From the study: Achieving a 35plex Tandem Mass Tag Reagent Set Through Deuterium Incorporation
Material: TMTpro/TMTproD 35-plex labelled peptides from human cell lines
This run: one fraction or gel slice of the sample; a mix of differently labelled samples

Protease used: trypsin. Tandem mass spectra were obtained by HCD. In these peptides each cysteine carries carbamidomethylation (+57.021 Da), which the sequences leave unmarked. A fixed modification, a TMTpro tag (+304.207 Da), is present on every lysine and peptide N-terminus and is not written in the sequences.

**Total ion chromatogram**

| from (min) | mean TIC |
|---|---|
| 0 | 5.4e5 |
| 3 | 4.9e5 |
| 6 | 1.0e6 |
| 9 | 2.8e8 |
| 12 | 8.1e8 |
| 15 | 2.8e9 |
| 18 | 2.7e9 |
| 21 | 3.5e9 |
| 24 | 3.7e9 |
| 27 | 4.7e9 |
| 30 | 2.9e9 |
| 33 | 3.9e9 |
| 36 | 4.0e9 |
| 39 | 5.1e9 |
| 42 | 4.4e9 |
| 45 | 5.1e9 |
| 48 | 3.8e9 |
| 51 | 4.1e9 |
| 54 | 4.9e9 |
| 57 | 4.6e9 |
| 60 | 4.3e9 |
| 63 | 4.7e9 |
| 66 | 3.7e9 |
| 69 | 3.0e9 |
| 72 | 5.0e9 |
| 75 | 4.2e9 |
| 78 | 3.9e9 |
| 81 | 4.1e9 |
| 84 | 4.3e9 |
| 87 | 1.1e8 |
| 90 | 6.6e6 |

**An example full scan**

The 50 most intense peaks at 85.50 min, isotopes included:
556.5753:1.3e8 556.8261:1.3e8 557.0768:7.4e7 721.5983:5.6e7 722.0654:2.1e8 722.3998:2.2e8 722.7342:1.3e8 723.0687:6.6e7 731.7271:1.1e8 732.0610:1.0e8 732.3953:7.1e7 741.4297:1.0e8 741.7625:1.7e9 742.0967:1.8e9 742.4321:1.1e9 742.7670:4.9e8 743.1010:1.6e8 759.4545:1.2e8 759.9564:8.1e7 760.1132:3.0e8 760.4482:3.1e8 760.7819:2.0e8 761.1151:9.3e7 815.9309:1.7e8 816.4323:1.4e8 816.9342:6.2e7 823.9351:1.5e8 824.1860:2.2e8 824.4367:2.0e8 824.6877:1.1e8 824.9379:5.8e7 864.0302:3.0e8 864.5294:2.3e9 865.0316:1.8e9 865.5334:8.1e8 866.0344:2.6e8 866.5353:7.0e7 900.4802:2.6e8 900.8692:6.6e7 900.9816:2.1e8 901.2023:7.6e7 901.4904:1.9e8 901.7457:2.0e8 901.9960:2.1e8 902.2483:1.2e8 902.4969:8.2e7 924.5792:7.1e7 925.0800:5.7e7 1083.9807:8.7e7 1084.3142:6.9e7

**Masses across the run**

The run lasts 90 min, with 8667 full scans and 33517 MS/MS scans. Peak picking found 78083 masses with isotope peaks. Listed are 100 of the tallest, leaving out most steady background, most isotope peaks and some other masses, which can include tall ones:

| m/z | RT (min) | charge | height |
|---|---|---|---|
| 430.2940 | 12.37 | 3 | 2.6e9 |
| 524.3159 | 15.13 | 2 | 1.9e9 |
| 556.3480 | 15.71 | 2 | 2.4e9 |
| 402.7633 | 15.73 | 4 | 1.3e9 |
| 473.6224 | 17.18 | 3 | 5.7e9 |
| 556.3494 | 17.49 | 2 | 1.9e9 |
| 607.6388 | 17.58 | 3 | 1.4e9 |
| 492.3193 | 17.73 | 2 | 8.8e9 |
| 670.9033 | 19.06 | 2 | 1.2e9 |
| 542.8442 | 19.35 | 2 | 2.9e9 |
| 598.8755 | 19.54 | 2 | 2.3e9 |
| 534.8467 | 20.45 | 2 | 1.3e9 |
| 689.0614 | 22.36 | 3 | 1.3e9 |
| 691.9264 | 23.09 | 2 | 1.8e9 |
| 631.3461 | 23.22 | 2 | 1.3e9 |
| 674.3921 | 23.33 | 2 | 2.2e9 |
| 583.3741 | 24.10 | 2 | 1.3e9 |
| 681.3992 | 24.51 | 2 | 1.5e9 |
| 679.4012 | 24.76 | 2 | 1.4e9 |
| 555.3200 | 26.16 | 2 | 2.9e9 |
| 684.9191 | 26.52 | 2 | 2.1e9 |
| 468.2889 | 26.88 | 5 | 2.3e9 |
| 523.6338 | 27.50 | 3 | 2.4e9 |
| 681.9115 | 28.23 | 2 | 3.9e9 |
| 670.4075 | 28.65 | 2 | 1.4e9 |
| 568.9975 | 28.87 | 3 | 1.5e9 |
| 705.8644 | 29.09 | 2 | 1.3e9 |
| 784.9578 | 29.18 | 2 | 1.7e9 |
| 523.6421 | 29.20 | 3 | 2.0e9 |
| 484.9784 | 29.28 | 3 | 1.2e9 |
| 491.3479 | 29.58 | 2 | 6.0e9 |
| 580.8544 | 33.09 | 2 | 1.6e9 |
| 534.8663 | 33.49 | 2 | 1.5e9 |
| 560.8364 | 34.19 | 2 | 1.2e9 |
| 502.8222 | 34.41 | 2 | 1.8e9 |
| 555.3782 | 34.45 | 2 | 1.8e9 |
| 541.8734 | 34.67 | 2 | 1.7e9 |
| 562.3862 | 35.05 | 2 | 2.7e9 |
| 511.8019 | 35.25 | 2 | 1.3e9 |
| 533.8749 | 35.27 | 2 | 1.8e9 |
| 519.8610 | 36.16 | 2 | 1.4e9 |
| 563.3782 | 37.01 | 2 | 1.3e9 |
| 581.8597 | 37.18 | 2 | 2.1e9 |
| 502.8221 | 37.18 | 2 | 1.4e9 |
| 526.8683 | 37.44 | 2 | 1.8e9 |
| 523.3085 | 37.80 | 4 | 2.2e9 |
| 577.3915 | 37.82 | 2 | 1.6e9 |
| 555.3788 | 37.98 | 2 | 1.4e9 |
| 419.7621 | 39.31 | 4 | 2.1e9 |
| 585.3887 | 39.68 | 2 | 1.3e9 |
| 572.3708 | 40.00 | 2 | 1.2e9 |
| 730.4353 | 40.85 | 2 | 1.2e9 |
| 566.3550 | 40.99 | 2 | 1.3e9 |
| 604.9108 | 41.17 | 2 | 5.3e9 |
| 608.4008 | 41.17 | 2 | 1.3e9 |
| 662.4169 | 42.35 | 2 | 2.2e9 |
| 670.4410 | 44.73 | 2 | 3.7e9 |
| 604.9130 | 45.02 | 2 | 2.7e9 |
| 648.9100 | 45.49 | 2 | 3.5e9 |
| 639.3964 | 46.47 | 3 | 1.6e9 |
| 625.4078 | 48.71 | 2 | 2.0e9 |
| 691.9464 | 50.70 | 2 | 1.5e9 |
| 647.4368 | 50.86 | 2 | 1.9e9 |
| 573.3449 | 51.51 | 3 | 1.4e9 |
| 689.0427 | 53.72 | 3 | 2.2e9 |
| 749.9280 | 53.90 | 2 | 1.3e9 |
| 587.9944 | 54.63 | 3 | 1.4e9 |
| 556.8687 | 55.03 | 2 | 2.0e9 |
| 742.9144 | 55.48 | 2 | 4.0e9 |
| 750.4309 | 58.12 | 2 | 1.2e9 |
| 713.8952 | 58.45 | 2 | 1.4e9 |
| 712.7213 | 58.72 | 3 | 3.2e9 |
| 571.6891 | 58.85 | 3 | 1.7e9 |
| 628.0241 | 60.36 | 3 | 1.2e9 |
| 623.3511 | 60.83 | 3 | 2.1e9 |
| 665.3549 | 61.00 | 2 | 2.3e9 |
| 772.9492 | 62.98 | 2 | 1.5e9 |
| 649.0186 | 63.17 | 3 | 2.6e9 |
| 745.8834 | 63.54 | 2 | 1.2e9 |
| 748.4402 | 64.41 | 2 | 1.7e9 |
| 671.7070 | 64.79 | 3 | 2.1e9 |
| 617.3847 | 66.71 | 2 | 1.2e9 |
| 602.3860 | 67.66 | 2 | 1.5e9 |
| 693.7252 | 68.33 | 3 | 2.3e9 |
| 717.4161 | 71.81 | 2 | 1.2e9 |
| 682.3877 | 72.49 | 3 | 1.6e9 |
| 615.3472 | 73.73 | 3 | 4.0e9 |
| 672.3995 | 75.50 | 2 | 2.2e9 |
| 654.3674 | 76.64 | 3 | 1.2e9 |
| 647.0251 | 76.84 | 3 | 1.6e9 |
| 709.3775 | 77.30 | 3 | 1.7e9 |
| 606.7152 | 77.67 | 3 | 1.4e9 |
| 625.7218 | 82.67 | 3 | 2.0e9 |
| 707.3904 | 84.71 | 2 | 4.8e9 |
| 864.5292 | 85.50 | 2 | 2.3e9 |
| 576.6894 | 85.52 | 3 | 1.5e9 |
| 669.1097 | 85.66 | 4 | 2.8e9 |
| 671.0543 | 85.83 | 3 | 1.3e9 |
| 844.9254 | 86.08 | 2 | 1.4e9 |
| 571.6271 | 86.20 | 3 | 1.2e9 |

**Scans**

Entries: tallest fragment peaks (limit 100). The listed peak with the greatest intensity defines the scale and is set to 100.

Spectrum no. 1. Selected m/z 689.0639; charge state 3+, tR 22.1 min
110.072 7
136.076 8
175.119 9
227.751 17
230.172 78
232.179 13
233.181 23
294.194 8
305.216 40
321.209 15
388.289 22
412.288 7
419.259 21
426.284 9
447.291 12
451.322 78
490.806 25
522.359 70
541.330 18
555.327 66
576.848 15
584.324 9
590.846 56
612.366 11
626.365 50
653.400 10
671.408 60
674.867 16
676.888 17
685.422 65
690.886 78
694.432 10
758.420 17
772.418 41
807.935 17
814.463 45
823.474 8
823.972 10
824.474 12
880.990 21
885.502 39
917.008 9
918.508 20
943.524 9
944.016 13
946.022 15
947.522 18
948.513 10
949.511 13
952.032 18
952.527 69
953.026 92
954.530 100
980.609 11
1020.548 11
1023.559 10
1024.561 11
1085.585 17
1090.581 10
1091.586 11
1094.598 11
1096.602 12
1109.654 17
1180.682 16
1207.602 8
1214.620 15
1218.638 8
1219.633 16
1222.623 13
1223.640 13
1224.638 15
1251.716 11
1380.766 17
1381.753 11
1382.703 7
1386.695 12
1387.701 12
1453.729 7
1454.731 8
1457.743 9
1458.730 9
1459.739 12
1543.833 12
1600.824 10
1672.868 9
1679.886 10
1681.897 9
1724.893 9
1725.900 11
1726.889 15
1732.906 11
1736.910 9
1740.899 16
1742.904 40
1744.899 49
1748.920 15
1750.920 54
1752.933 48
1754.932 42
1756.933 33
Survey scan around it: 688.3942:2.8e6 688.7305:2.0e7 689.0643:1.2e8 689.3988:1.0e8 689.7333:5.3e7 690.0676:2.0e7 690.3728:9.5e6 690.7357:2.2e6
Fragment ions: y1 +K (451.322) | y2 +A (522.359) | y3 +Y (685.422) | y4 +E (814.463) | y5 +A (885.502) | y7 +EA (1085.585) | y8 +E (1214.620) | y9++ +K (823.972) | b1 +N (419.259) | b2++ +K (426.284) | b3 +E (980.609) | b3++ (490.806) | b4 +E (1109.654) | b4++ (555.327) | b5 +A (1180.682) | b5++ (590.846) | b6 +A (1251.716) | b6++ (626.365) | b7 +E (1380.766) | b7++ (690.886) | b8 +Y (1543.833) | b8++ (772.418) | b9++ +A (807.935) | immonium Y (136.076) | cleaved tag (305.216) | y9++ iso1 (824.474)
Putative peptide: NKEEAAEYAK
Conf.: 99%
Other possibilities: -
From: Small ribosomal subunit protein eS6 (RPS6, P62753)

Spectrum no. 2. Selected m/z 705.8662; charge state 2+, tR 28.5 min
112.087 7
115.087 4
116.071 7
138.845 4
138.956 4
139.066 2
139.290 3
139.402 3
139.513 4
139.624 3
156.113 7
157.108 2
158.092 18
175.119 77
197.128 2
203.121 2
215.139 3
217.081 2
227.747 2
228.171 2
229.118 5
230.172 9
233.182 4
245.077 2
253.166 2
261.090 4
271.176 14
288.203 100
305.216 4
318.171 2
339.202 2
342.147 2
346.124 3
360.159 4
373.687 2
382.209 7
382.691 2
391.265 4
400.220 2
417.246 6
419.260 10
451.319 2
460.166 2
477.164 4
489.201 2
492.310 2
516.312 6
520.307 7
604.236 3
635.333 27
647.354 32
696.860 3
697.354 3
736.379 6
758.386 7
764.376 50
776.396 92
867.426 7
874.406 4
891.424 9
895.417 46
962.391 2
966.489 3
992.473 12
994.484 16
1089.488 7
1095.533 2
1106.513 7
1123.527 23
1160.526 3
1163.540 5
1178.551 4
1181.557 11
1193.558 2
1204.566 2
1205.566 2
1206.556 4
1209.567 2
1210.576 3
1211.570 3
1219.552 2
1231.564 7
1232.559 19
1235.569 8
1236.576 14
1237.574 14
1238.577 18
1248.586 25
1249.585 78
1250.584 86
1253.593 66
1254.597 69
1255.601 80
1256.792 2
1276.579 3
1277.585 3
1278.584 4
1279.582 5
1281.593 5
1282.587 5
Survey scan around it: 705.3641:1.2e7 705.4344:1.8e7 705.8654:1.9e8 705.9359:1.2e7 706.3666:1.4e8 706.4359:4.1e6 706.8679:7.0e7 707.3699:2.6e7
Fragment ions: y1 +R (175.119) | y2 +L (288.203) | y3 +E (417.246) | y4 +V (516.312) | y5 +M (647.354) | y6 +E (776.396) | y7 +D (891.424) | y8 +T (992.473) | b1 +N (419.260) | b2 +T (520.307) | b3 +D (635.333) | b4 +E (764.376) | b5 +M (895.417) | b6 +V (994.484) | b7 +E (1123.527) | y1-H2O (157.108) | y1-NH3 (158.092) | y2-NH3 (271.176) | y3-NH3 (400.220) | y6-H2O (758.386) | y7-NH3 (874.406) | a1 (391.265) | a2 (492.310) | a4 (736.379) | a5 (867.426) | a6 (966.489) | a7 (1095.533) | precursor-H2O++ (696.860) | precursor-NH3++ (697.354) | internal TD (217.081) | internal VE (229.118) | internal DE (245.077) | internal EM (261.090) | internal EMV-H2O (342.147) | internal TDE (346.124) | internal EMV (360.159) | internal TDEM (477.164) | internal EMVE (489.201) | immonium R-NH3 (112.087) | cleaved tag (305.216)
Putative peptide: NTDEMVELR
Conf.: 99%
Other possibilities: -
From: Heterogeneous nuclear ribonucleoprotein K (HNRNPK, P61978)

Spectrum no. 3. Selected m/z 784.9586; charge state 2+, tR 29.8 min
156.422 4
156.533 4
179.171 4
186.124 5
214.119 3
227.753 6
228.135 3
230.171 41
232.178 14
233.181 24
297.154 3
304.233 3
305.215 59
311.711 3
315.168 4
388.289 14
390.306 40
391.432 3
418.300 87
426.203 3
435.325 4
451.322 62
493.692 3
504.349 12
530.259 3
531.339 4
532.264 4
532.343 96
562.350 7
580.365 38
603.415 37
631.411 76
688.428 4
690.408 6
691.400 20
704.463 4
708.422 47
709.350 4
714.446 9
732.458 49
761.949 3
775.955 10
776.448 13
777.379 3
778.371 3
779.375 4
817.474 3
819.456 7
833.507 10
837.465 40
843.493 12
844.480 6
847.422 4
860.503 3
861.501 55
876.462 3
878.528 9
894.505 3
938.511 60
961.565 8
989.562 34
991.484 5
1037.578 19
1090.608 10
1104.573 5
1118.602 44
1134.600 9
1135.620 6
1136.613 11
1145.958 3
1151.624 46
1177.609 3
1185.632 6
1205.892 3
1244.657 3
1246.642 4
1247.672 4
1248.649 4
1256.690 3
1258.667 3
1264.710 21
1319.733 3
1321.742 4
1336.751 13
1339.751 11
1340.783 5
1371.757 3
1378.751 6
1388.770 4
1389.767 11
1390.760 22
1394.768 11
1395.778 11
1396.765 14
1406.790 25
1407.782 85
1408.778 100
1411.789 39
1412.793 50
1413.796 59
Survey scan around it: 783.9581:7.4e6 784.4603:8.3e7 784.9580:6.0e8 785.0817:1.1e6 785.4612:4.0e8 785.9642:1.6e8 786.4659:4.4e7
Fragment ions: y1 +K (451.322) | y2 +E (580.365) | y3 +Q (708.422) | y4 +E (837.465) | y5 +T (938.511) | y6 +V (1037.578) | y7 +N (1151.624) | b1 +L (418.300) | b2 +N (532.343) | b3 +V (631.411) | b4 +T (732.458) | b5 +E (861.501) | b6 +Q (989.562) | b7 +E (1118.602) | y2-H2O (562.350) | y3-H2O (690.408) | y3-NH3 (691.400) | y4-H2O (819.456) | y7-NH3 (1134.600) | b4-H2O (714.446) | b5-H2O (843.493) | b5-NH3 (844.480) | a1 (390.306) | a2 (504.349) | a3 (603.415) | a4 (704.463) | a5 (833.507) | a6 (961.565) | a7 (1090.608) | precursor-H2O++ (775.955) | precursor-NH3++ (776.448) | internal NV-CO (186.124) | internal NV (214.119) | internal NVT-H2O (297.154) | internal NVT (315.168) | cleaved tag (305.215)
Putative peptide: LNVTEQEK
Conf.: 99%
Other possibilities: -
From: Alpha-enolase (ENO1, P06733)

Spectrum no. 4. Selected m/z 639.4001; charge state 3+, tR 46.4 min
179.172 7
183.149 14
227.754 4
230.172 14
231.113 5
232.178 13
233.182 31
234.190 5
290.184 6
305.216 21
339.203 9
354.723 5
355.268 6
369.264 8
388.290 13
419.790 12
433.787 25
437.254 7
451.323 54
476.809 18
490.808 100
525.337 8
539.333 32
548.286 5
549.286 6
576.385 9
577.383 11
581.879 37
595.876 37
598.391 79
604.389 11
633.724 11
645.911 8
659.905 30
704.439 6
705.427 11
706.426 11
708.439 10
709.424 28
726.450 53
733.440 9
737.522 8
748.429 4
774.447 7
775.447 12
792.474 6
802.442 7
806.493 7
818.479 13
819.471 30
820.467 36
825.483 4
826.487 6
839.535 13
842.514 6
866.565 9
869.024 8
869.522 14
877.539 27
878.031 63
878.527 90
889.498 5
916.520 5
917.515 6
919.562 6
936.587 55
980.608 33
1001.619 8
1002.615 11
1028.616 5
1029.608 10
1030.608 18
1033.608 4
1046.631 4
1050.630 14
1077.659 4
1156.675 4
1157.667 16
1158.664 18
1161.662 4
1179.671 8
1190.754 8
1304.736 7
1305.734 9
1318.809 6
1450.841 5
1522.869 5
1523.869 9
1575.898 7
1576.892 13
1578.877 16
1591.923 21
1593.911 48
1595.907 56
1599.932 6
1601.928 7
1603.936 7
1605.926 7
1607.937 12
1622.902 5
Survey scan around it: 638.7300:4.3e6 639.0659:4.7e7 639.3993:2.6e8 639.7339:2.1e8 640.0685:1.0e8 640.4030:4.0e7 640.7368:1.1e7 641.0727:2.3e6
Fragment ions: y1 +K (451.323) | y2 +F (598.391) | y3 +Q (726.450) | y4 +L (839.535) | y5 +P (936.587) | y6 +N (1050.630) | y7 +E (1179.671) | b1 +K (737.522) | b1++ (369.264) | b2 +E (866.565) | b2++ (433.787) | b3 +N (980.608) | b3++ (490.808) | b4 +P (1077.659) | b4++ (539.333) | b5 +L (1190.754) | b5++ (595.876) | b6 +Q (1318.809) | b6++ (659.905) | b7++ +F (733.440) | y3-H2O (708.439) | y3-NH3 (709.424) | y5-NH3 (919.562) | y6-NH3 (1033.608) | y7-H2O (1161.662) | precursor-NH3+++ (633.724) | internal PLQ (339.203) | cleaved tag (305.216)
Putative peptide: KENPLQFK
Conf.: 99%
Other possibilities: -
From: Ezrin (EZR, P15311) (or a close relative)

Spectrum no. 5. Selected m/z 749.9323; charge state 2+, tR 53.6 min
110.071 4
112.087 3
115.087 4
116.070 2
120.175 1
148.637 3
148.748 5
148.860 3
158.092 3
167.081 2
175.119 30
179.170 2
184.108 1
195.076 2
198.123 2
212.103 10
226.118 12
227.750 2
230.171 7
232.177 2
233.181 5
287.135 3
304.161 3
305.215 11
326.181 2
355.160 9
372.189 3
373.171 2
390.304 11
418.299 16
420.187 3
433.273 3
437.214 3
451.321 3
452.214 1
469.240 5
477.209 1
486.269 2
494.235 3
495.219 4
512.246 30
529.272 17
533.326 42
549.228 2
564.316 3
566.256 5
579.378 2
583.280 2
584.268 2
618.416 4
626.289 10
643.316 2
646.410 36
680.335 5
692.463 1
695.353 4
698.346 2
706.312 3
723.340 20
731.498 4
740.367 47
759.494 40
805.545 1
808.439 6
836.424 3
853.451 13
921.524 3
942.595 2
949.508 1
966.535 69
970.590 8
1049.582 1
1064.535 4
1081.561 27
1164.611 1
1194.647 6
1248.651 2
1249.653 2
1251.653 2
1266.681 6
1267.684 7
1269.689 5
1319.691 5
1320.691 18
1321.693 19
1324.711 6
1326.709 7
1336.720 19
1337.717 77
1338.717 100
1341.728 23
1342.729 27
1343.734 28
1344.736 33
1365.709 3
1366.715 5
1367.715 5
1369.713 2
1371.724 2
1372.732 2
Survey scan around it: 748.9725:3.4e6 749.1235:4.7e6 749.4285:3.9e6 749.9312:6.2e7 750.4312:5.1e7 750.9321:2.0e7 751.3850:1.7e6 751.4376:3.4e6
Fragment ions: y1 +R (175.119) | y2 +E (304.161) | y4 +PQ (529.272) | y5 +N (643.316) | y6 +P (740.367) | y7 +I (853.451) | y8 +I (966.535) | y9 +D (1081.561) | b1 +I (418.299) | b2 +D (533.326) | b3 +I (646.410) | b4 +I (759.494) | b6 +PN (970.590) | y1-NH3 (158.092) | y2-NH3 (287.135) | y4-NH3 (512.246) | y5-NH3 (626.289) | y6-NH3 (723.340) | y7-NH3 (836.424) | y8-NH3 (949.508) | y9-NH3 (1064.535) | a1 (390.304) | a3 (618.416) | a4 (731.498) | a6 (942.595) | internal PN-CO (184.108) | internal PQ-CO (198.123) | internal PN (212.103) | internal PQ (226.118) | internal PQE (355.160) | internal PNPQ (437.214) | internal PNPQE (566.256) | immonium R-NH3 (112.087) | cleaved tag (305.215)
Putative peptide: IDIIPNPQER
Conf.: 99%
Other possibilities: -
From: Heat shock protein HSP 90-beta (HSP90AB1, P08238) (or a close relative)

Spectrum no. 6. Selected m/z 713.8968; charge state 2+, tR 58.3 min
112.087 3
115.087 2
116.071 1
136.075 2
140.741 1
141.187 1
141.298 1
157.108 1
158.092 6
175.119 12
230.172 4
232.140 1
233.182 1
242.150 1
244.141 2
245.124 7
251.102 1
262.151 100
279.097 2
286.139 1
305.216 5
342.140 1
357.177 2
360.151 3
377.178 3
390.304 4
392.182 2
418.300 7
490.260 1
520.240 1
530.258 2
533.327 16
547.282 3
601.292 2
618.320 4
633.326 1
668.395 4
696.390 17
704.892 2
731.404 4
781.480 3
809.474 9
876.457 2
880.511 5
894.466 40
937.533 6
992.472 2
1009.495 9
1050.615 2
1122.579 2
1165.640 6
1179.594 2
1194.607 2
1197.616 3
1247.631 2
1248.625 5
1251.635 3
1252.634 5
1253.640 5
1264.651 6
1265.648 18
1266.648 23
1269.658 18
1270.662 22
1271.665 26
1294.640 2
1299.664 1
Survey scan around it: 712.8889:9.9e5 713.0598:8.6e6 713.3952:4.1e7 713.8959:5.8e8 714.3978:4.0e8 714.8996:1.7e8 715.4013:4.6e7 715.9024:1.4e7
Fragment ions: y1 +R (175.119) | y2 +S (262.151) | y3 +D (377.178) | y4 +L (490.260) | y5 +G (547.282) | y6 +A (618.320) | y7 +I (731.404) | y8 +Y (894.466) | y9 +D (1009.495) | b1 +I (418.300) | b2 +D (533.327) | b3 +Y (696.390) | b4 +I (809.474) | b5 +A (880.511) | b6 +G (937.533) | b7 +L (1050.615) | b8 +D (1165.640) | y1-H2O (157.108) | y1-NH3 (158.092) | y2-H2O (244.141) | y2-NH3 (245.124) | y3-NH3 (360.151) | y5-NH3 (530.258) | y6-NH3 (601.292) | y8-H2O (876.457) | y9-NH3 (992.472) | a1 (390.304) | a3 (668.395) | a4 (781.480) | precursor-H2O++ (704.892) | internal IAG (242.150) | internal DY-CO (251.102) | internal DY (279.097) | internal GLD (286.139) | internal AGLD (357.177) | internal DYI (392.182) | immonium R-NH3 (112.087) | immonium Y (136.075) | cleaved tag (305.216)
Putative peptide: IDYIAGLDSR
Conf.: 99%
Other possibilities: -
From: Adenine phosphoribosyltransferase (APRT, P07741)

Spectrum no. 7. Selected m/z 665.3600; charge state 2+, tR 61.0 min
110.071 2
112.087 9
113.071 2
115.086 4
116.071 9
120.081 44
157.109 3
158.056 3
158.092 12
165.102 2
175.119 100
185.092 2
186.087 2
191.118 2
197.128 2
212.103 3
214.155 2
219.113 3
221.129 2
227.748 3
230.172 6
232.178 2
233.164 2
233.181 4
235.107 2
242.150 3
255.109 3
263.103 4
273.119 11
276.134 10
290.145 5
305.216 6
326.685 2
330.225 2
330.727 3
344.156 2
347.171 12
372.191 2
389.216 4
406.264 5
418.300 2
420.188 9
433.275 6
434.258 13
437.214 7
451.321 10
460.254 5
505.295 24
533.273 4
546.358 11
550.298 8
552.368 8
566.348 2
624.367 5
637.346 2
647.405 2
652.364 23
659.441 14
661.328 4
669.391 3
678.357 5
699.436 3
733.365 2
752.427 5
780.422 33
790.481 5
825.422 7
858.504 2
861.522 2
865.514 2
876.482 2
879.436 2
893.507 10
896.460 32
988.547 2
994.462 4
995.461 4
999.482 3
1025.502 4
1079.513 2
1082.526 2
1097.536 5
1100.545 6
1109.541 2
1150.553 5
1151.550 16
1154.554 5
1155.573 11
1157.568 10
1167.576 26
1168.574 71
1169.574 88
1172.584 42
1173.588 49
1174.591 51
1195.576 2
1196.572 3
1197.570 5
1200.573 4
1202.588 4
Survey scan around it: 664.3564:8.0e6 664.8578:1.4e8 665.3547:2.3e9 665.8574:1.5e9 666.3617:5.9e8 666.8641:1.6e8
Fragment ions: y1 +R (175.119) | y2 +D (290.145) | y3 +F (437.214) | y4 +L (550.298) | y5 +Q (678.357) | y6 +F (825.422) | y7 +A (896.460) | b1 +E (434.258) | b2 +A (505.295) | b3 +F (652.364) | b4 +Q (780.422) | b5 +L (893.507) | y1-H2O (157.109) | y1-NH3 (158.092) | y2-NH3 (273.119) | y3-NH3 (420.188) | y4-NH3 (533.273) | y5-NH3 (661.328) | y7-NH3 (879.436) | b5-NH3 (876.482) | a1 (406.264) | a3 (624.367) | a4 (752.427) | a5 (865.514) | internal AFQ (347.171) | internal FQL (389.216) | internal AFQL (460.254) | immonium R-NH3 (112.087) | immonium F (120.081) | cleaved tag (305.216)
Putative peptide: EAFQLFDR
Conf.: 99%
Other possibilities: -
From: Myosin light polypeptide 6 (MYL6, P60660)

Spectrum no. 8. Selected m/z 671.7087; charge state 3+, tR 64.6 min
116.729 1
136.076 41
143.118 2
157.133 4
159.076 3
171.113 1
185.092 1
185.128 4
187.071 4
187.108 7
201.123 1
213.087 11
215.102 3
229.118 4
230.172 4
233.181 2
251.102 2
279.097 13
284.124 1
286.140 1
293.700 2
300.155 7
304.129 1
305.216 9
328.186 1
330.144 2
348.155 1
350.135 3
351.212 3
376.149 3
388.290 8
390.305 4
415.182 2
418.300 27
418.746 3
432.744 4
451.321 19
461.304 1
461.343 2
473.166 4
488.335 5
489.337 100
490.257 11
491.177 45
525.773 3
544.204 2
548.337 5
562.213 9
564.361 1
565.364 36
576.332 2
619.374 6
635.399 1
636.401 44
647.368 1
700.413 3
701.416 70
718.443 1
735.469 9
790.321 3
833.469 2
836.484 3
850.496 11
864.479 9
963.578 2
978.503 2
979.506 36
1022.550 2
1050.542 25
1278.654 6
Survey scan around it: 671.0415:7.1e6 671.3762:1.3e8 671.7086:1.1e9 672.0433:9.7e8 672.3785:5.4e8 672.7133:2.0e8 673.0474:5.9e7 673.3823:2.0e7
Fragment ions: y1 +K (451.321) | y2 +N (565.364) | y3 +A (636.401) | y4 +V (735.469) | y5 +D (850.496) | y6 +L (963.578) | b1 +L (418.300) | b2 +A (489.337) | b4 +PD (701.416) | b5 +Y (864.479) | b6 +D (979.506) | b7 +A (1050.542) | b9 +LD (1278.654) | y2-NH3 (548.337) | y3-NH3 (619.374) | y4-NH3 (718.443) | y5-NH3 (833.469) | a1 (390.305) | a2 (461.343) | a5 (836.484) | a7 (1022.550) | internal VA-CO (143.118) | internal AL-CO (157.133) | internal DA-CO (159.076) | internal VA (171.113) | internal PD-CO (185.092) | internal AL (185.128) | internal DA (187.071) | internal DV-CO (187.108) | internal LD-CO (201.123) | internal PD (213.087) | internal DV (215.102) | internal LD (229.118) | internal DY-CO (251.102) | internal DY (279.097) | internal APD (284.124) | internal DVA (286.140) | internal DAL (300.155) | internal LDV (328.186) | internal YDA (350.135) | internal PDY (376.149) | internal DALD (415.182) | internal PDYD (491.177) | internal PDYDA (562.213) | immonium Y (136.076) | cleaved tag (305.216)
Putative peptide: LAPDYDALDVANK
Conf.: 99%
Other possibilities: -
From: Large ribosomal subunit protein uL23 (RPL23A, P62750)

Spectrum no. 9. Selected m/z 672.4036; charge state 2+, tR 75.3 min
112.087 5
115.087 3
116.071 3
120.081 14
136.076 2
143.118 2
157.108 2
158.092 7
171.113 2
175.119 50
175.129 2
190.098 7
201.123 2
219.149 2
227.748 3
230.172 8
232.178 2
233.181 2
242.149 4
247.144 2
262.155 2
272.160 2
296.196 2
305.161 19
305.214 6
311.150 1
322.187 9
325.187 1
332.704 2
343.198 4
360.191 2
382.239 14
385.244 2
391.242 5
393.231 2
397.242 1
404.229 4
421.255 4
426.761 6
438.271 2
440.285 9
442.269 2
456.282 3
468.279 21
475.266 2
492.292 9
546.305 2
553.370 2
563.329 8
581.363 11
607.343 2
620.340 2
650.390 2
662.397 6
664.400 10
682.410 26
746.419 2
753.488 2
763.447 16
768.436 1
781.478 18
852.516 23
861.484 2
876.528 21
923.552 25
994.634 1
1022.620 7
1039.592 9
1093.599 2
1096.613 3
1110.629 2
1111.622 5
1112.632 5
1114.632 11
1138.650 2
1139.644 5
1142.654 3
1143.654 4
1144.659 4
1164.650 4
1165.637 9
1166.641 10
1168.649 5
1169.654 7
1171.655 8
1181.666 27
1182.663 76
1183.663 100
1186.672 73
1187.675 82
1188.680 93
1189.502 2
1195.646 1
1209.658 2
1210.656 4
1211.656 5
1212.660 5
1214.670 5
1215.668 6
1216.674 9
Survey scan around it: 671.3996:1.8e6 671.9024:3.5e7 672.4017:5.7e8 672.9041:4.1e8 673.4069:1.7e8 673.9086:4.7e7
Fragment ions: y1 +R (175.119) | y2 +F (322.187) | y3 +V (421.255) | y4 +A (492.292) | y5 +A (563.329) | y6 +V (662.397) | y7 +T (763.447) | y8 +L (876.528) | b1 +Y (468.279) | b2 +L (581.363) | b3 +T (682.410) | b4 +V (781.478) | b5 +A (852.516) | b6 +A (923.552) | b7 +V (1022.620) | y1-H2O (157.108) | y1-NH3 (158.092) | y2-NH3 (305.161) | y3-NH3 (404.229) | y4-NH3 (475.266) | y5-NH3 (546.305) | y7-NH3 (746.419) | b3-H2O (664.400) | a1 (440.285) | a2 (553.370) | a4 (753.488) | internal VAA (242.149) | internal TVA (272.160) | internal TVAA (343.198) | internal LTVA (385.244) | immonium R-NH3 (112.087) | immonium F (120.081) | immonium Y (136.076) | cleaved tag (305.214)
Putative peptide: YLTVAAVFR
Conf.: 99%
Other possibilities: -
From: Tubulin beta-4B chain (TUBB4B, P68371) (or a close relative)

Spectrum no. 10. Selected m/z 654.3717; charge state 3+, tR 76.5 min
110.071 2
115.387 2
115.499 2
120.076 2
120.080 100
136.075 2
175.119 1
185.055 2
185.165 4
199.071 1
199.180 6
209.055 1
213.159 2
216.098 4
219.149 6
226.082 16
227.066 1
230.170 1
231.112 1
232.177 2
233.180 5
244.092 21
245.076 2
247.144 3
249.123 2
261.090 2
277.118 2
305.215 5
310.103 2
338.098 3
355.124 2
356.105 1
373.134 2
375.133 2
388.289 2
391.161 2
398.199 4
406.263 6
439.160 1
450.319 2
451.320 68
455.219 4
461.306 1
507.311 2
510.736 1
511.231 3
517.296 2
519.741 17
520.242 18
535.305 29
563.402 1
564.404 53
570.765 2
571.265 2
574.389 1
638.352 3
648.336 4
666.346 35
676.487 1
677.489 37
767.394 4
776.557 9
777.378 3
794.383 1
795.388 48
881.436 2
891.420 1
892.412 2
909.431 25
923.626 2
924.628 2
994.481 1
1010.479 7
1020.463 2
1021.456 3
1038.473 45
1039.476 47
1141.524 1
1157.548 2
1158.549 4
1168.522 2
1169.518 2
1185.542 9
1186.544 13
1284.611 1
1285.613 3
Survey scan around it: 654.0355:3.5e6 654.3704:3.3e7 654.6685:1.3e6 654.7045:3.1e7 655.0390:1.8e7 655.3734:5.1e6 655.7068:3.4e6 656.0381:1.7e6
Fragment ions: y1 +K (451.320) | y2 +I (564.404) | y3 +L (677.489) | y4 +V (776.557) | y5 +F (923.626) | b1 +T (406.263) | b2 +E (535.305) | b3 +M (666.346) | b4 +E (795.388) | b5 +N (909.431) | b6 +E (1038.473) | b7 +F (1185.542) | b8 +V (1284.611) | b2-H2O (517.296) | b3-H2O (648.336) | b4-H2O (777.378) | b5-H2O (891.420) | b5-NH3 (892.412) | b6-H2O (1020.463) | b6-NH3 (1021.456) | b7-NH3 (1168.522) | a2 (507.311) | a3 (638.352) | a4 (767.394) | a5 (881.436) | a6 (1010.479) | a7 (1157.548) | internal VL-CO (185.165) | internal VL (213.159) | internal EN-CO (216.098) | internal FV-CO (219.149) | internal EN-H2O (226.082) | internal EN (244.092) | internal FV (247.144) | internal EF-CO (249.123) | internal EM (261.090) | internal EF (277.118) | internal ENE-H2O (355.124) | internal ENE (373.134) | internal MEN (375.133) | internal NEF (391.161) | immonium F (120.080) | cleaved tag (305.215) | y5 iso1 (924.628) | b6 iso1 (1039.476) | b7-NH3 iso1 (1169.518) | b7 iso1 (1186.544)
Putative peptide: TEMENEFVLIK
Conf.: 99%
Other possibilities: -
From: Keratin, type II cytoskeletal 8 (KRT8, P05787) (or a close relative)

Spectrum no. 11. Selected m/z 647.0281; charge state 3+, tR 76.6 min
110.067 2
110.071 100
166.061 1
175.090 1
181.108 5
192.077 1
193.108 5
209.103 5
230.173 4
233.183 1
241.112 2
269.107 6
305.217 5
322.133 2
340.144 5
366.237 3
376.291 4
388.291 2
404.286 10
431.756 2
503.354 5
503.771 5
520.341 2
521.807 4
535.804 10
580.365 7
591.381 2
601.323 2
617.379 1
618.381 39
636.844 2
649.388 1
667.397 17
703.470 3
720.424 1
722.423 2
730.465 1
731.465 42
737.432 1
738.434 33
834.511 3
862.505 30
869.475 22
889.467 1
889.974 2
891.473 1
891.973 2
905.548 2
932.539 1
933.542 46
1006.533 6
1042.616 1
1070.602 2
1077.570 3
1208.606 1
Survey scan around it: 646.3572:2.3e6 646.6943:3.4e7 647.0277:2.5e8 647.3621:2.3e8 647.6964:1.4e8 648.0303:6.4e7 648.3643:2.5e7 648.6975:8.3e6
Fragment ions: y2 +KE (580.365) | y3 +S (667.397) | y4 +A (738.434) | y5 +M (869.475) | y6 +H (1006.533) | y6++ (503.771) | y7 +A (1077.570) | y8 +M (1208.606) | b1 +V (404.286) | b2 +V (503.354) | b3 +D (618.381) | b4 +L (731.465) | b5 +M (862.505) | b6 +A (933.542) | b7 +H (1070.602) | b7++ (535.804) | b8++ +M (601.323) | b9++ +A (636.844) | y3-H2O (649.388) | y4-H2O (720.424) | a1 (376.291) | a4 (703.470) | a5 (834.511) | a6 (905.548) | internal AH-CO (181.108) | internal AH (209.103) | internal HM-CO (241.112) | internal HM (269.107) | internal MAH (340.144) | internal SK (520.341) | internal ASK (591.381) | internal MASK (722.423) | immonium H (110.071) | cleaved tag (305.217)
Putative peptide: VVDLMAHMASKE
Conf.: 99%
Other possibilities: -
From: Glyceraldehyde-3-phosphate dehydrogenase (GAPDH, P04406)

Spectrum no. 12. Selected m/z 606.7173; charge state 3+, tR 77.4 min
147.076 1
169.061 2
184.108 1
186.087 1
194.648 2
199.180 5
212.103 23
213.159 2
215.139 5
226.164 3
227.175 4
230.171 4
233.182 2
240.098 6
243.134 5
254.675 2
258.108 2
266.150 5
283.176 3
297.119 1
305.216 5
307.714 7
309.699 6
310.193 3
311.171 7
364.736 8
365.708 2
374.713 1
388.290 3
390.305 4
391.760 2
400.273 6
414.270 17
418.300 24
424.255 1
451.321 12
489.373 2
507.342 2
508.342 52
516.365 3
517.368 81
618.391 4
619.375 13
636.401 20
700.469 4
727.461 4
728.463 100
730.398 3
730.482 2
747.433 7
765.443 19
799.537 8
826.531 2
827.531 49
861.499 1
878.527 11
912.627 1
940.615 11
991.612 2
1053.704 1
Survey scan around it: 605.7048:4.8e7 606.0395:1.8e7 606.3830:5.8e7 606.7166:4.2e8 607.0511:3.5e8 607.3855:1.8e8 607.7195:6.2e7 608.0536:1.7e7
Fragment ions: y1 +K (451.321) | y1++ (226.164) | y2 +G (508.342) | y2++ (254.675) | y3 +Q (636.401) | y4 +E (765.443) | y5 +L (878.527) | y6 +L (991.612) | b1 +I (418.300) | b2 +V (517.368) | b4 +PN (728.463) | b5 +V (827.531) | b6 +L (940.615) | b7 +L (1053.704) | y3-H2O (618.391) | y3-NH3 (619.375) | y3-NH3++ (310.193) | y4-H2O (747.433) | y4-NH3++ (374.713) | y5-NH3 (861.499) | a1 (390.305) | a2 (489.373) | a4 (700.469) | a5 (799.537) | a6 (912.627) | internal PN-CO (184.108) | internal QG (186.087) | internal LL-CO (199.180) | internal PN (212.103) | internal VL (213.159) | internal LE-CO (215.139) | internal LL (227.175) | internal EQ-H2O (240.098) | internal LE (243.134) | internal EQ (258.108) | internal VPN (311.171) | internal PNVL (424.255) | cleaved tag (305.216)
Putative peptide: IVPNVLLEQGK
Conf.: 99%
Other possibilities: -
From: Citrate synthase, mitochondrial (CS, O75390)

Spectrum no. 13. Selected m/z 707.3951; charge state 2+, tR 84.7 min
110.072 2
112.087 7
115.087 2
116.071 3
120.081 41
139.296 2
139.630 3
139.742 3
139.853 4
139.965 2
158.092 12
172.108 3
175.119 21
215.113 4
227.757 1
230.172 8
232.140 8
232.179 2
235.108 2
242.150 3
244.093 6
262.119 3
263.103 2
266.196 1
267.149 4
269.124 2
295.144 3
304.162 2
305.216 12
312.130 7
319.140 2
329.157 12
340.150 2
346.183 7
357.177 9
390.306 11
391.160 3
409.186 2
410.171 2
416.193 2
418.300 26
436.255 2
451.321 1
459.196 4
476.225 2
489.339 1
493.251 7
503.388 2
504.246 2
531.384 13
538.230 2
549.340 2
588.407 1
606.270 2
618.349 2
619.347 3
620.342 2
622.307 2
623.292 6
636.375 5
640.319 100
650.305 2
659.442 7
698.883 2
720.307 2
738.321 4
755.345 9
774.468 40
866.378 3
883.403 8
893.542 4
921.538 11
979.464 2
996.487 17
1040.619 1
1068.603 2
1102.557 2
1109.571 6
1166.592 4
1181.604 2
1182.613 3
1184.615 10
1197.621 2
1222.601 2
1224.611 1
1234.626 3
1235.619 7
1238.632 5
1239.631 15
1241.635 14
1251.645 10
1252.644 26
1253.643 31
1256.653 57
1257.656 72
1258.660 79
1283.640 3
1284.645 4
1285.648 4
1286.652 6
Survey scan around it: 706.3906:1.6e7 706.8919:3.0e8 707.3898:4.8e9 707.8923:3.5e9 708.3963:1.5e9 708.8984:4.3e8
Fragment ions: y1 +R (175.119) | y2 +G (232.140) | y3 +N (346.183) | y4 +F (493.251) | y5 +F (640.319) | y6 +D (755.345) | y7 +Q (883.403) | y8 +L (996.487) | b1 +L (418.300) | b2 +L (531.384) | b3 +Q (659.442) | b4 +D (774.468) | b5 +F (921.538) | b6 +F (1068.603) | y1-NH3 (158.092) | y2-NH3 (215.113) | y3-NH3 (329.157) | y4-NH3 (476.225) | y5-NH3 (623.292) | y6-NH3 (738.321) | y7-NH3 (866.378) | y8-NH3 (979.464) | a1 (390.306) | a2 (503.388) | a5 (893.542) | precursor-NH3++ (698.883) | internal DF-CO (235.108) | internal LQ (242.150) | internal QD (244.093) | internal FN (262.119) | internal DF (263.103) | internal FF-CO (267.149) | internal FF (295.144) | internal FNG (319.140) | internal LQD (357.177) | internal QDF (391.160) | internal FFN (409.186) | internal DFF (410.171) | internal LQDF (504.246) | internal QDFF (538.230) | immonium R-NH3 (112.087) | immonium F (120.081) | cleaved tag (305.216)
Putative peptide: LLQDFFNGR
Conf.: 99%
Other possibilities: -
From: Heat shock 70 kDa protein 1A (HSPA1A, P0DMV8)

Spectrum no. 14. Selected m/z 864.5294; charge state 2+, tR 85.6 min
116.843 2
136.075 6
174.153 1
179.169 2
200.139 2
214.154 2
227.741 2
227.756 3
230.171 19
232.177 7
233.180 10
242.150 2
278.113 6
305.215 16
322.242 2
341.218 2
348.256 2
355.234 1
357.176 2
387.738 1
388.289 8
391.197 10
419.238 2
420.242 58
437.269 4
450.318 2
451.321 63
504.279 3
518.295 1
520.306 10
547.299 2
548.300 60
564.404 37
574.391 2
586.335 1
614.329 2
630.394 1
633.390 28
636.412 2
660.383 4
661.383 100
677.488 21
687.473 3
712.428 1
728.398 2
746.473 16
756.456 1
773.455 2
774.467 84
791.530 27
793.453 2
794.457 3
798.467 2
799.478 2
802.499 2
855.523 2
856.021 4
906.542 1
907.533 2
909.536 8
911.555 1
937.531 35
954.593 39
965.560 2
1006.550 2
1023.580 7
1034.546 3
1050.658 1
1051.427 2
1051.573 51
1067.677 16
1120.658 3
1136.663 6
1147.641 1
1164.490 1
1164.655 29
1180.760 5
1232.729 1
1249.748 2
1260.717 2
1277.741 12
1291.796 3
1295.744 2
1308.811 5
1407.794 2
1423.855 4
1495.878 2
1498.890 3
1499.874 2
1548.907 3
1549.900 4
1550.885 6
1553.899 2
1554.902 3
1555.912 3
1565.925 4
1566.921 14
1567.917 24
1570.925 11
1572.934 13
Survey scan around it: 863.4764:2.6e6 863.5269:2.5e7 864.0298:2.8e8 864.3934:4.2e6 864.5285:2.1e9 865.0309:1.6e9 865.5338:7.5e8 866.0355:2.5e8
Fragment ions: y1 +K (451.321) | y2 +L (564.404) | y3 +L (677.488) | y4 +N (791.530) | y5 +Y (954.593) | y6 +I (1067.677) | y7 +L (1180.760) | y8 +Q (1308.811) | b1 +D (420.242) | b2 +Q (548.300) | b3 +L (661.383) | b4 +I (774.467) | b5 +Y (937.531) | b6 +N (1051.573) | b7 +L (1164.655) | b8 +L (1277.741) | y6-NH3 (1050.658) | y8-NH3 (1291.796) | b4-H2O (756.456) | b6-NH3 (1034.546) | b7-NH3 (1147.641) | b8-NH3 (1260.717) | a2 (520.306) | a3 (633.390) | a4 (746.473) | a5 (909.536) | a6 (1023.580) | a7 (1136.663) | a8 (1249.748) | precursor-H2O++ (855.523) | precursor-NH3++ (856.021) | internal QL-CO (214.154) | internal QL (242.150) | internal YN (278.113) | internal NLL (341.218) | internal QLI (355.234) | internal IYN (391.197) | internal LIYN (504.279) | internal QLIY (518.295) | immonium Y (136.075) | cleaved tag (305.215)
Putative peptide: DQLIYNLLK
Conf.: 99%
Other possibilities: -
From: L-lactate dehydrogenase A chain (LDHA, P00338)

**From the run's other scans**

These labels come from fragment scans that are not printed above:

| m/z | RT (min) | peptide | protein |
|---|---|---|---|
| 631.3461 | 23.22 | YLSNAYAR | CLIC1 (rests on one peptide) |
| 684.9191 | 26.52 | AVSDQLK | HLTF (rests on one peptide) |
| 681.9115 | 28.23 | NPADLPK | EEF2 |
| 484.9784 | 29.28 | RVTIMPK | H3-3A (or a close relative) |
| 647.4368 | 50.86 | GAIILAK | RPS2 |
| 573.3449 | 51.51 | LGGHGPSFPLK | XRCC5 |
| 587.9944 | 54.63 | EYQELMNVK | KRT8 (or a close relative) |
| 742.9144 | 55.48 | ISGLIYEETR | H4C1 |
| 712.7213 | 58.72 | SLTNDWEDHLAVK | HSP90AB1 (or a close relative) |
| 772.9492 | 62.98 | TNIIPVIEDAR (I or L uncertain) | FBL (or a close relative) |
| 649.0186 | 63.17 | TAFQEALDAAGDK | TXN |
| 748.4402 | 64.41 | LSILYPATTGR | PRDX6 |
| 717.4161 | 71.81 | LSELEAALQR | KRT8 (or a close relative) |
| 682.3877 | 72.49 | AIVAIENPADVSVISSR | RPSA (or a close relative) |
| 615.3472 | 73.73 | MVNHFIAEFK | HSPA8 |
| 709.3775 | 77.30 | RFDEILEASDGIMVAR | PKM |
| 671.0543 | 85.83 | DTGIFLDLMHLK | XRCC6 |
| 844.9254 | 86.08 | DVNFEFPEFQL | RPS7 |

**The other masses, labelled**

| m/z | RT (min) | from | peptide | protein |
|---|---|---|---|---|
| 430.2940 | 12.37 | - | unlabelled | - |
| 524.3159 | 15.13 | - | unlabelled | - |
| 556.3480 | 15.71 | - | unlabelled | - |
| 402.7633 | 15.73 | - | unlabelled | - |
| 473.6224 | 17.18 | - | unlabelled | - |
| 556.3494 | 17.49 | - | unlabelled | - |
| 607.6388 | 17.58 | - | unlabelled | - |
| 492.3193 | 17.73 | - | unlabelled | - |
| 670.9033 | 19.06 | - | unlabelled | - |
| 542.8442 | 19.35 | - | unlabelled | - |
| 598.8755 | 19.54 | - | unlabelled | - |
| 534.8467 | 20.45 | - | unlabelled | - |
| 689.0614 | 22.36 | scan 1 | NKEEAAEYAK | RPS6 |
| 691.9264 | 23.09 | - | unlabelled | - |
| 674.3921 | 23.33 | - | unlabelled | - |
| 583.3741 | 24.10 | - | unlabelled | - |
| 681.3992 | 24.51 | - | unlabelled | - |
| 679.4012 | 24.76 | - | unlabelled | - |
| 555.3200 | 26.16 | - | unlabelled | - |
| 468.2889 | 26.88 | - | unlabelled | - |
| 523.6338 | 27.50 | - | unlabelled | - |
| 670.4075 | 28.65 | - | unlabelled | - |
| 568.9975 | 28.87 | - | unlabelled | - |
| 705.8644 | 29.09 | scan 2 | NTDEMVELR | HNRNPK |
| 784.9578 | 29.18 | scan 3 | LNVTEQEK | ENO1 |
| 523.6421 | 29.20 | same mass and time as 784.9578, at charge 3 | LNVTEQEK | ENO1 |
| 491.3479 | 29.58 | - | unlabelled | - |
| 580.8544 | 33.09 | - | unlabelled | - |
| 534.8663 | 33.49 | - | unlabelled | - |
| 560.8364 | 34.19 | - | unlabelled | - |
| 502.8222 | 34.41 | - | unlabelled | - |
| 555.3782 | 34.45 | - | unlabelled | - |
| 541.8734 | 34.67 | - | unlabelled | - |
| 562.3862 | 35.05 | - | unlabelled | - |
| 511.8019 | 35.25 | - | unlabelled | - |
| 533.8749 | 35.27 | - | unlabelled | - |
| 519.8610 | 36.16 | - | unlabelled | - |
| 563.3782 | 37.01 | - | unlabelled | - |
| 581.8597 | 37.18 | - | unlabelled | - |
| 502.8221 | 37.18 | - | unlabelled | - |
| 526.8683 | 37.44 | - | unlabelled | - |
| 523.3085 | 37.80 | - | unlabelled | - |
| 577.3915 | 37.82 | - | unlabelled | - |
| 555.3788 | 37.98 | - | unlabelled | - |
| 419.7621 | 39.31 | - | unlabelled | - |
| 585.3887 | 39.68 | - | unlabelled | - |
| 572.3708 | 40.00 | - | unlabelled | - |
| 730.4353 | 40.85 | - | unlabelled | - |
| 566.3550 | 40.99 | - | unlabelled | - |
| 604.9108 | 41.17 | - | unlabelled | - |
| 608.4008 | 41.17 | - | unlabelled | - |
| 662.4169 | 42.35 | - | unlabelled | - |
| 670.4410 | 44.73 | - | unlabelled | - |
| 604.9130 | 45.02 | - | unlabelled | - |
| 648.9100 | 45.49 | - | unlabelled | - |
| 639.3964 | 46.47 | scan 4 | KENPLQFK | EZR (or a close relative) |
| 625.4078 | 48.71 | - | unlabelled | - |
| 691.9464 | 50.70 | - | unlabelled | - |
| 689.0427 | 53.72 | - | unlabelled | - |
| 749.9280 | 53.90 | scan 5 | IDIIPNPQER | HSP90AB1 (or a close relative) |
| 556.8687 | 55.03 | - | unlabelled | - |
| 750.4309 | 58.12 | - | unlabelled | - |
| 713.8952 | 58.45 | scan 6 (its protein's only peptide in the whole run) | IDYIAGLDSR | APRT (rests on one peptide) |
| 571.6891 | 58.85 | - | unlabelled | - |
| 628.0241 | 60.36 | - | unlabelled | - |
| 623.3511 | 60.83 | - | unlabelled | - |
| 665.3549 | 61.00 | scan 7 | EAFQLFDR | MYL6 |
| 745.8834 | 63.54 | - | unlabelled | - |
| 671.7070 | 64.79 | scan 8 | LAPDYDALDVANK | RPL23A |
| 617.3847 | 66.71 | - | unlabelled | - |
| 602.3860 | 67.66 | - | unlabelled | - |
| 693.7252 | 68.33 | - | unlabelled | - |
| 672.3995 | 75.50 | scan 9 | YLTVAAVFR | TUBB4B (or a close relative) |
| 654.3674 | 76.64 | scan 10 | TEMENEFVLIK | KRT8 (or a close relative) |
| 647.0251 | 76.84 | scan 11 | VVDLMAHMASKE | GAPDH |
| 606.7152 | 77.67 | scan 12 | IVPNVLLEQGK | CS |
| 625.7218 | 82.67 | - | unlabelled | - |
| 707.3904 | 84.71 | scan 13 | LLQDFFNGR | HSPA1A |
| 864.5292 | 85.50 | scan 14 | DQLIYNLLK | LDHA |
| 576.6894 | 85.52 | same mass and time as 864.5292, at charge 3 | DQLIYNLLK | LDHA |
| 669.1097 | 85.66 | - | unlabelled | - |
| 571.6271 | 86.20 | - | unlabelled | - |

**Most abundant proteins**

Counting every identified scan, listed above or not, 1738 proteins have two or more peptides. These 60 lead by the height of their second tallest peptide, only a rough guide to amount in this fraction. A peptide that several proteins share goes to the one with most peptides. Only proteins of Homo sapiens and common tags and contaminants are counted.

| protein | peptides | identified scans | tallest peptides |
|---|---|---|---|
| Keratin, type II cytoskeletal 8 (KRT8, P05787) | 13 | 36 | 2.1e9 1.4e9 1.2e9 |
| Heat shock protein HSP 90-beta (HSP90AB1, P08238) | 25 | 56 | 3.2e9 1.3e9 6.3e8 |
| Elongation factor 2 (EEF2, P13639) | 14 | 27 | 3.9e9 1.0e9 2.5e8 |
| Prelamin-A/C (LMNA, P02545) | 12 | 13 | 9.2e8 8.4e8 4.4e7 |
| Eukaryotic translation initiation factor 5A-1 (EIF5A, P63241) | 6 | 8 | 9.3e8 7.9e8 2.9e7 |
| Heat shock 70 kDa protein 1A (HSPA1A, P0DMV8) | 8 | 13 | 4.8e9 6.7e8 5.8e7 |
| Alpha-enolase (ENO1, P06733) | 13 | 36 | 1.7e9 6.6e8 1.1e8 |
| Histone H3.3 (H3-3A, P84243) (or a close relative) | 5 | 9 | 1.2e9 6.6e8 5.3e8 |
| L-lactate dehydrogenase A chain (LDHA, P00338) | 6 | 14 | 2.3e9 6.5e8 7.6e7 |
| Keratin, type I cytoskeletal 19 (KRT19, P08727) | 12 | 18 | 7.9e8 5.9e8 2.4e7 |
| Tubulin beta-4B chain (TUBB4B, P68371) (or a close relative) | 18 | 40 | 2.2e9 5.6e8 2.0e8 |
| Filamin-A (FLNA, P21333) | 18 | 26 | 6.7e8 5.5e8 1.9e8 |
| Prohibitin 1 (PHB1, P35232) | 6 | 8 | 7.5e8 5.1e8 7.2e7 |
| Heat shock cognate 71 kDa protein (HSPA8, P11142) | 20 | 51 | 4.0e9 4.9e8 7.1e7 |
| Myosin light polypeptide 6 (MYL6, P60660) | 2 | 6 | 2.3e9 4.9e8 |
| Histone H2B type 3-B (H2BC26, Q8N257) (or a close relative) | 6 | 9 | 5.1e8 4.6e8 5.6e7 |
| Threonine--tRNA ligase 1, cytoplasmic (TARS1, P26639) | 7 | 14 | 9.6e8 4.3e8 2.4e8 |
| Hsc70-interacting protein (ST13, P50502) (or a close relative) | 4 | 8 | 5.9e8 4.3e8 2.6e7 |
| T-complex protein 1 subunit alpha (TCP1, P17987) | 9 | 20 | 7.0e8 4.1e8 7.2e7 |
| Poly [ADP-ribose] polymerase 1 (PARP1, P09874) | 8 | 15 | 6.5e8 4.0e8 2.7e8 |
| Calreticulin (CALR, P27797) | 3 | 7 | 4.3e8 4.0e8 2.7e8 |
| Myosin-9 (MYH9, P35579) | 15 | 22 | 4.1e8 3.9e8 9.7e7 |
| Ezrin (EZR, P15311) | 6 | 8 | 1.6e9 3.9e8 6.2e7 |
| T-complex protein 1 subunit eta (CCT7, Q99832) | 5 | 6 | 4.9e8 3.8e8 1.7e7 |
| Neuroblast differentiation-associated protein AHNAK (AHNAK, Q09666) | 19 | 28 | 4.0e8 3.7e8 3.1e8 |
| Serpin H1 (SERPINH1, P50454) | 4 | 8 | 6.2e8 3.7e8 6.2e7 |
| Plectin (PLEC, Q15149) | 26 | 31 | 7.1e8 3.3e8 2.2e8 |
| Trifunctional purine biosynthetic protein adenosine-3 (GART, P22102) | 7 | 17 | 3.4e8 3.2e8 1.6e8 |
| Albumin (ALB, P02769, Bos taurus), a common contaminant | 9 | 11 | 4.3e8 3.2e8 2.4e8 |
| Large ribosomal subunit protein uL23 (RPL23A, P62750) | 3 | 7 | 2.1e9 3.1e8 3.8e7 |
| Splicing factor, proline- and glutamine-rich (SFPQ, P23246) | 5 | 14 | 5.8e8 3.0e8 3.2e7 |
| Protein disulfide-isomerase (P4HB, P07237) | 9 | 13 | 5.8e8 3.0e8 1.2e8 |
| Heat shock 70 kDa protein 4 (HSPA4, P34932) | 10 | 11 | 5.4e8 3.0e8 8.7e6 |
| Serine/arginine-rich splicing factor 1 (SRSF1, Q07955) | 6 | 9 | 5.4e8 3.0e8 4.8e7 |
| DNA replication licensing factor MCM3 (MCM3, P25205) | 3 | 5 | 3.4e8 2.9e8 5.5e6 |
| Vigilin (HDLBP, Q00341) | 7 | 10 | 5.9e8 2.8e8 1.8e7 |
| Filamin-B (FLNB, O75369) | 14 | 16 | 2.8e8 2.7e8 1.3e8 |
| Endoplasmic reticulum chaperone BiP (HSPA5, P11021) | 8 | 13 | 5.7e8 2.6e8 1.5e8 |
| Interleukin enhancer-binding factor 2 (ILF2, Q12905) | 3 | 5 | 8.2e8 2.6e8 0 |
| Cytoplasmic dynein 1 heavy chain 1 (DYNC1H1, Q14204) | 19 | 19 | 2.9e8 2.4e8 1.9e8 |
| RNA-binding motif protein, X chromosome (RBMX, P38159) | 8 | 8 | 4.5e8 2.4e8 3.2e7 |
| Nucleolin (NCL, P19338) | 11 | 17 | 2.9e8 2.3e8 1.8e8 |
| Eukaryotic translation initiation factor 3 subunit B (EIF3B, P55884) | 3 | 12 | 2.6e8 2.2e8 0 |
| High mobility group protein B1 (HMGB1, P09429) | 7 | 11 | 3.4e8 2.2e8 5.2e7 |
| 26S proteasome regulatory subunit 7 (PSMC2, P35998) | 4 | 6 | 2.8e8 2.2e8 5.4e7 |
| 60 kDa heat shock protein, mitochondrial (HSPD1, P10809) | 17 | 29 | 1.7e9 2.1e8 1.6e8 |
| Heterogeneous nuclear ribonucleoprotein K (HNRNPK, P61978) | 6 | 15 | 1.3e9 2.1e8 2.4e7 |
| Large ribosomal subunit protein eL32 (RPL32, P62910) | 3 | 6 | 7.1e8 2.1e8 8.4e7 |
| Importin subunit beta-1 (KPNB1, Q14974) | 5 | 6 | 4.4e8 2.0e8 5.7e7 |
| Leucine-rich PPR motif-containing protein, mitochondrial (LRPPRC, P42704) | 10 | 12 | 1.9e8 1.9e8 1.9e8 |
| Eukaryotic translation initiation factor 3 subunit C (EIF3C, Q99613) (or a close relative) | 6 | 9 | 4.7e8 1.9e8 1.3e8 |
| Protein disulfide-isomerase A4 (PDIA4, P13667) | 6 | 9 | 6.8e8 1.9e8 1.5e8 |
| Multifunctional protein CAD (CAD, P27708) | 8 | 8 | 3.4e8 1.9e8 4.6e7 |
| Bifunctional glutamate/proline--tRNA ligase (EPRS1, P07814) | 7 | 8 | 3.4e8 1.9e8 5.4e7 |
| Acyl-protein thioesterase 1 (LYPLA1, O75608) | 3 | 5 | 1.9e8 1.9e8 5.4e7 |
| Sorting nexin-3 (SNX3, O60493) | 2 | 2 | 2.0e8 1.9e8 |
| Pyruvate kinase PKM (PKM, P14618) | 13 | 31 | 1.7e9 1.8e8 5.2e7 |
| ATP synthase F(1) complex subunit beta, mitochondrial (ATP5F1B, P06576) | 4 | 12 | 2.2e8 1.8e8 9.5e6 |
| DNA-dependent protein kinase catalytic subunit (PRKDC, P78527) | 11 | 11 | 2.0e8 1.8e8 1.2e8 |
| U5 small nuclear ribonucleoprotein 200 kDa helicase (SNRNP200, O75643) | 6 | 11 | 2.5e8 1.8e8 1.3e8 |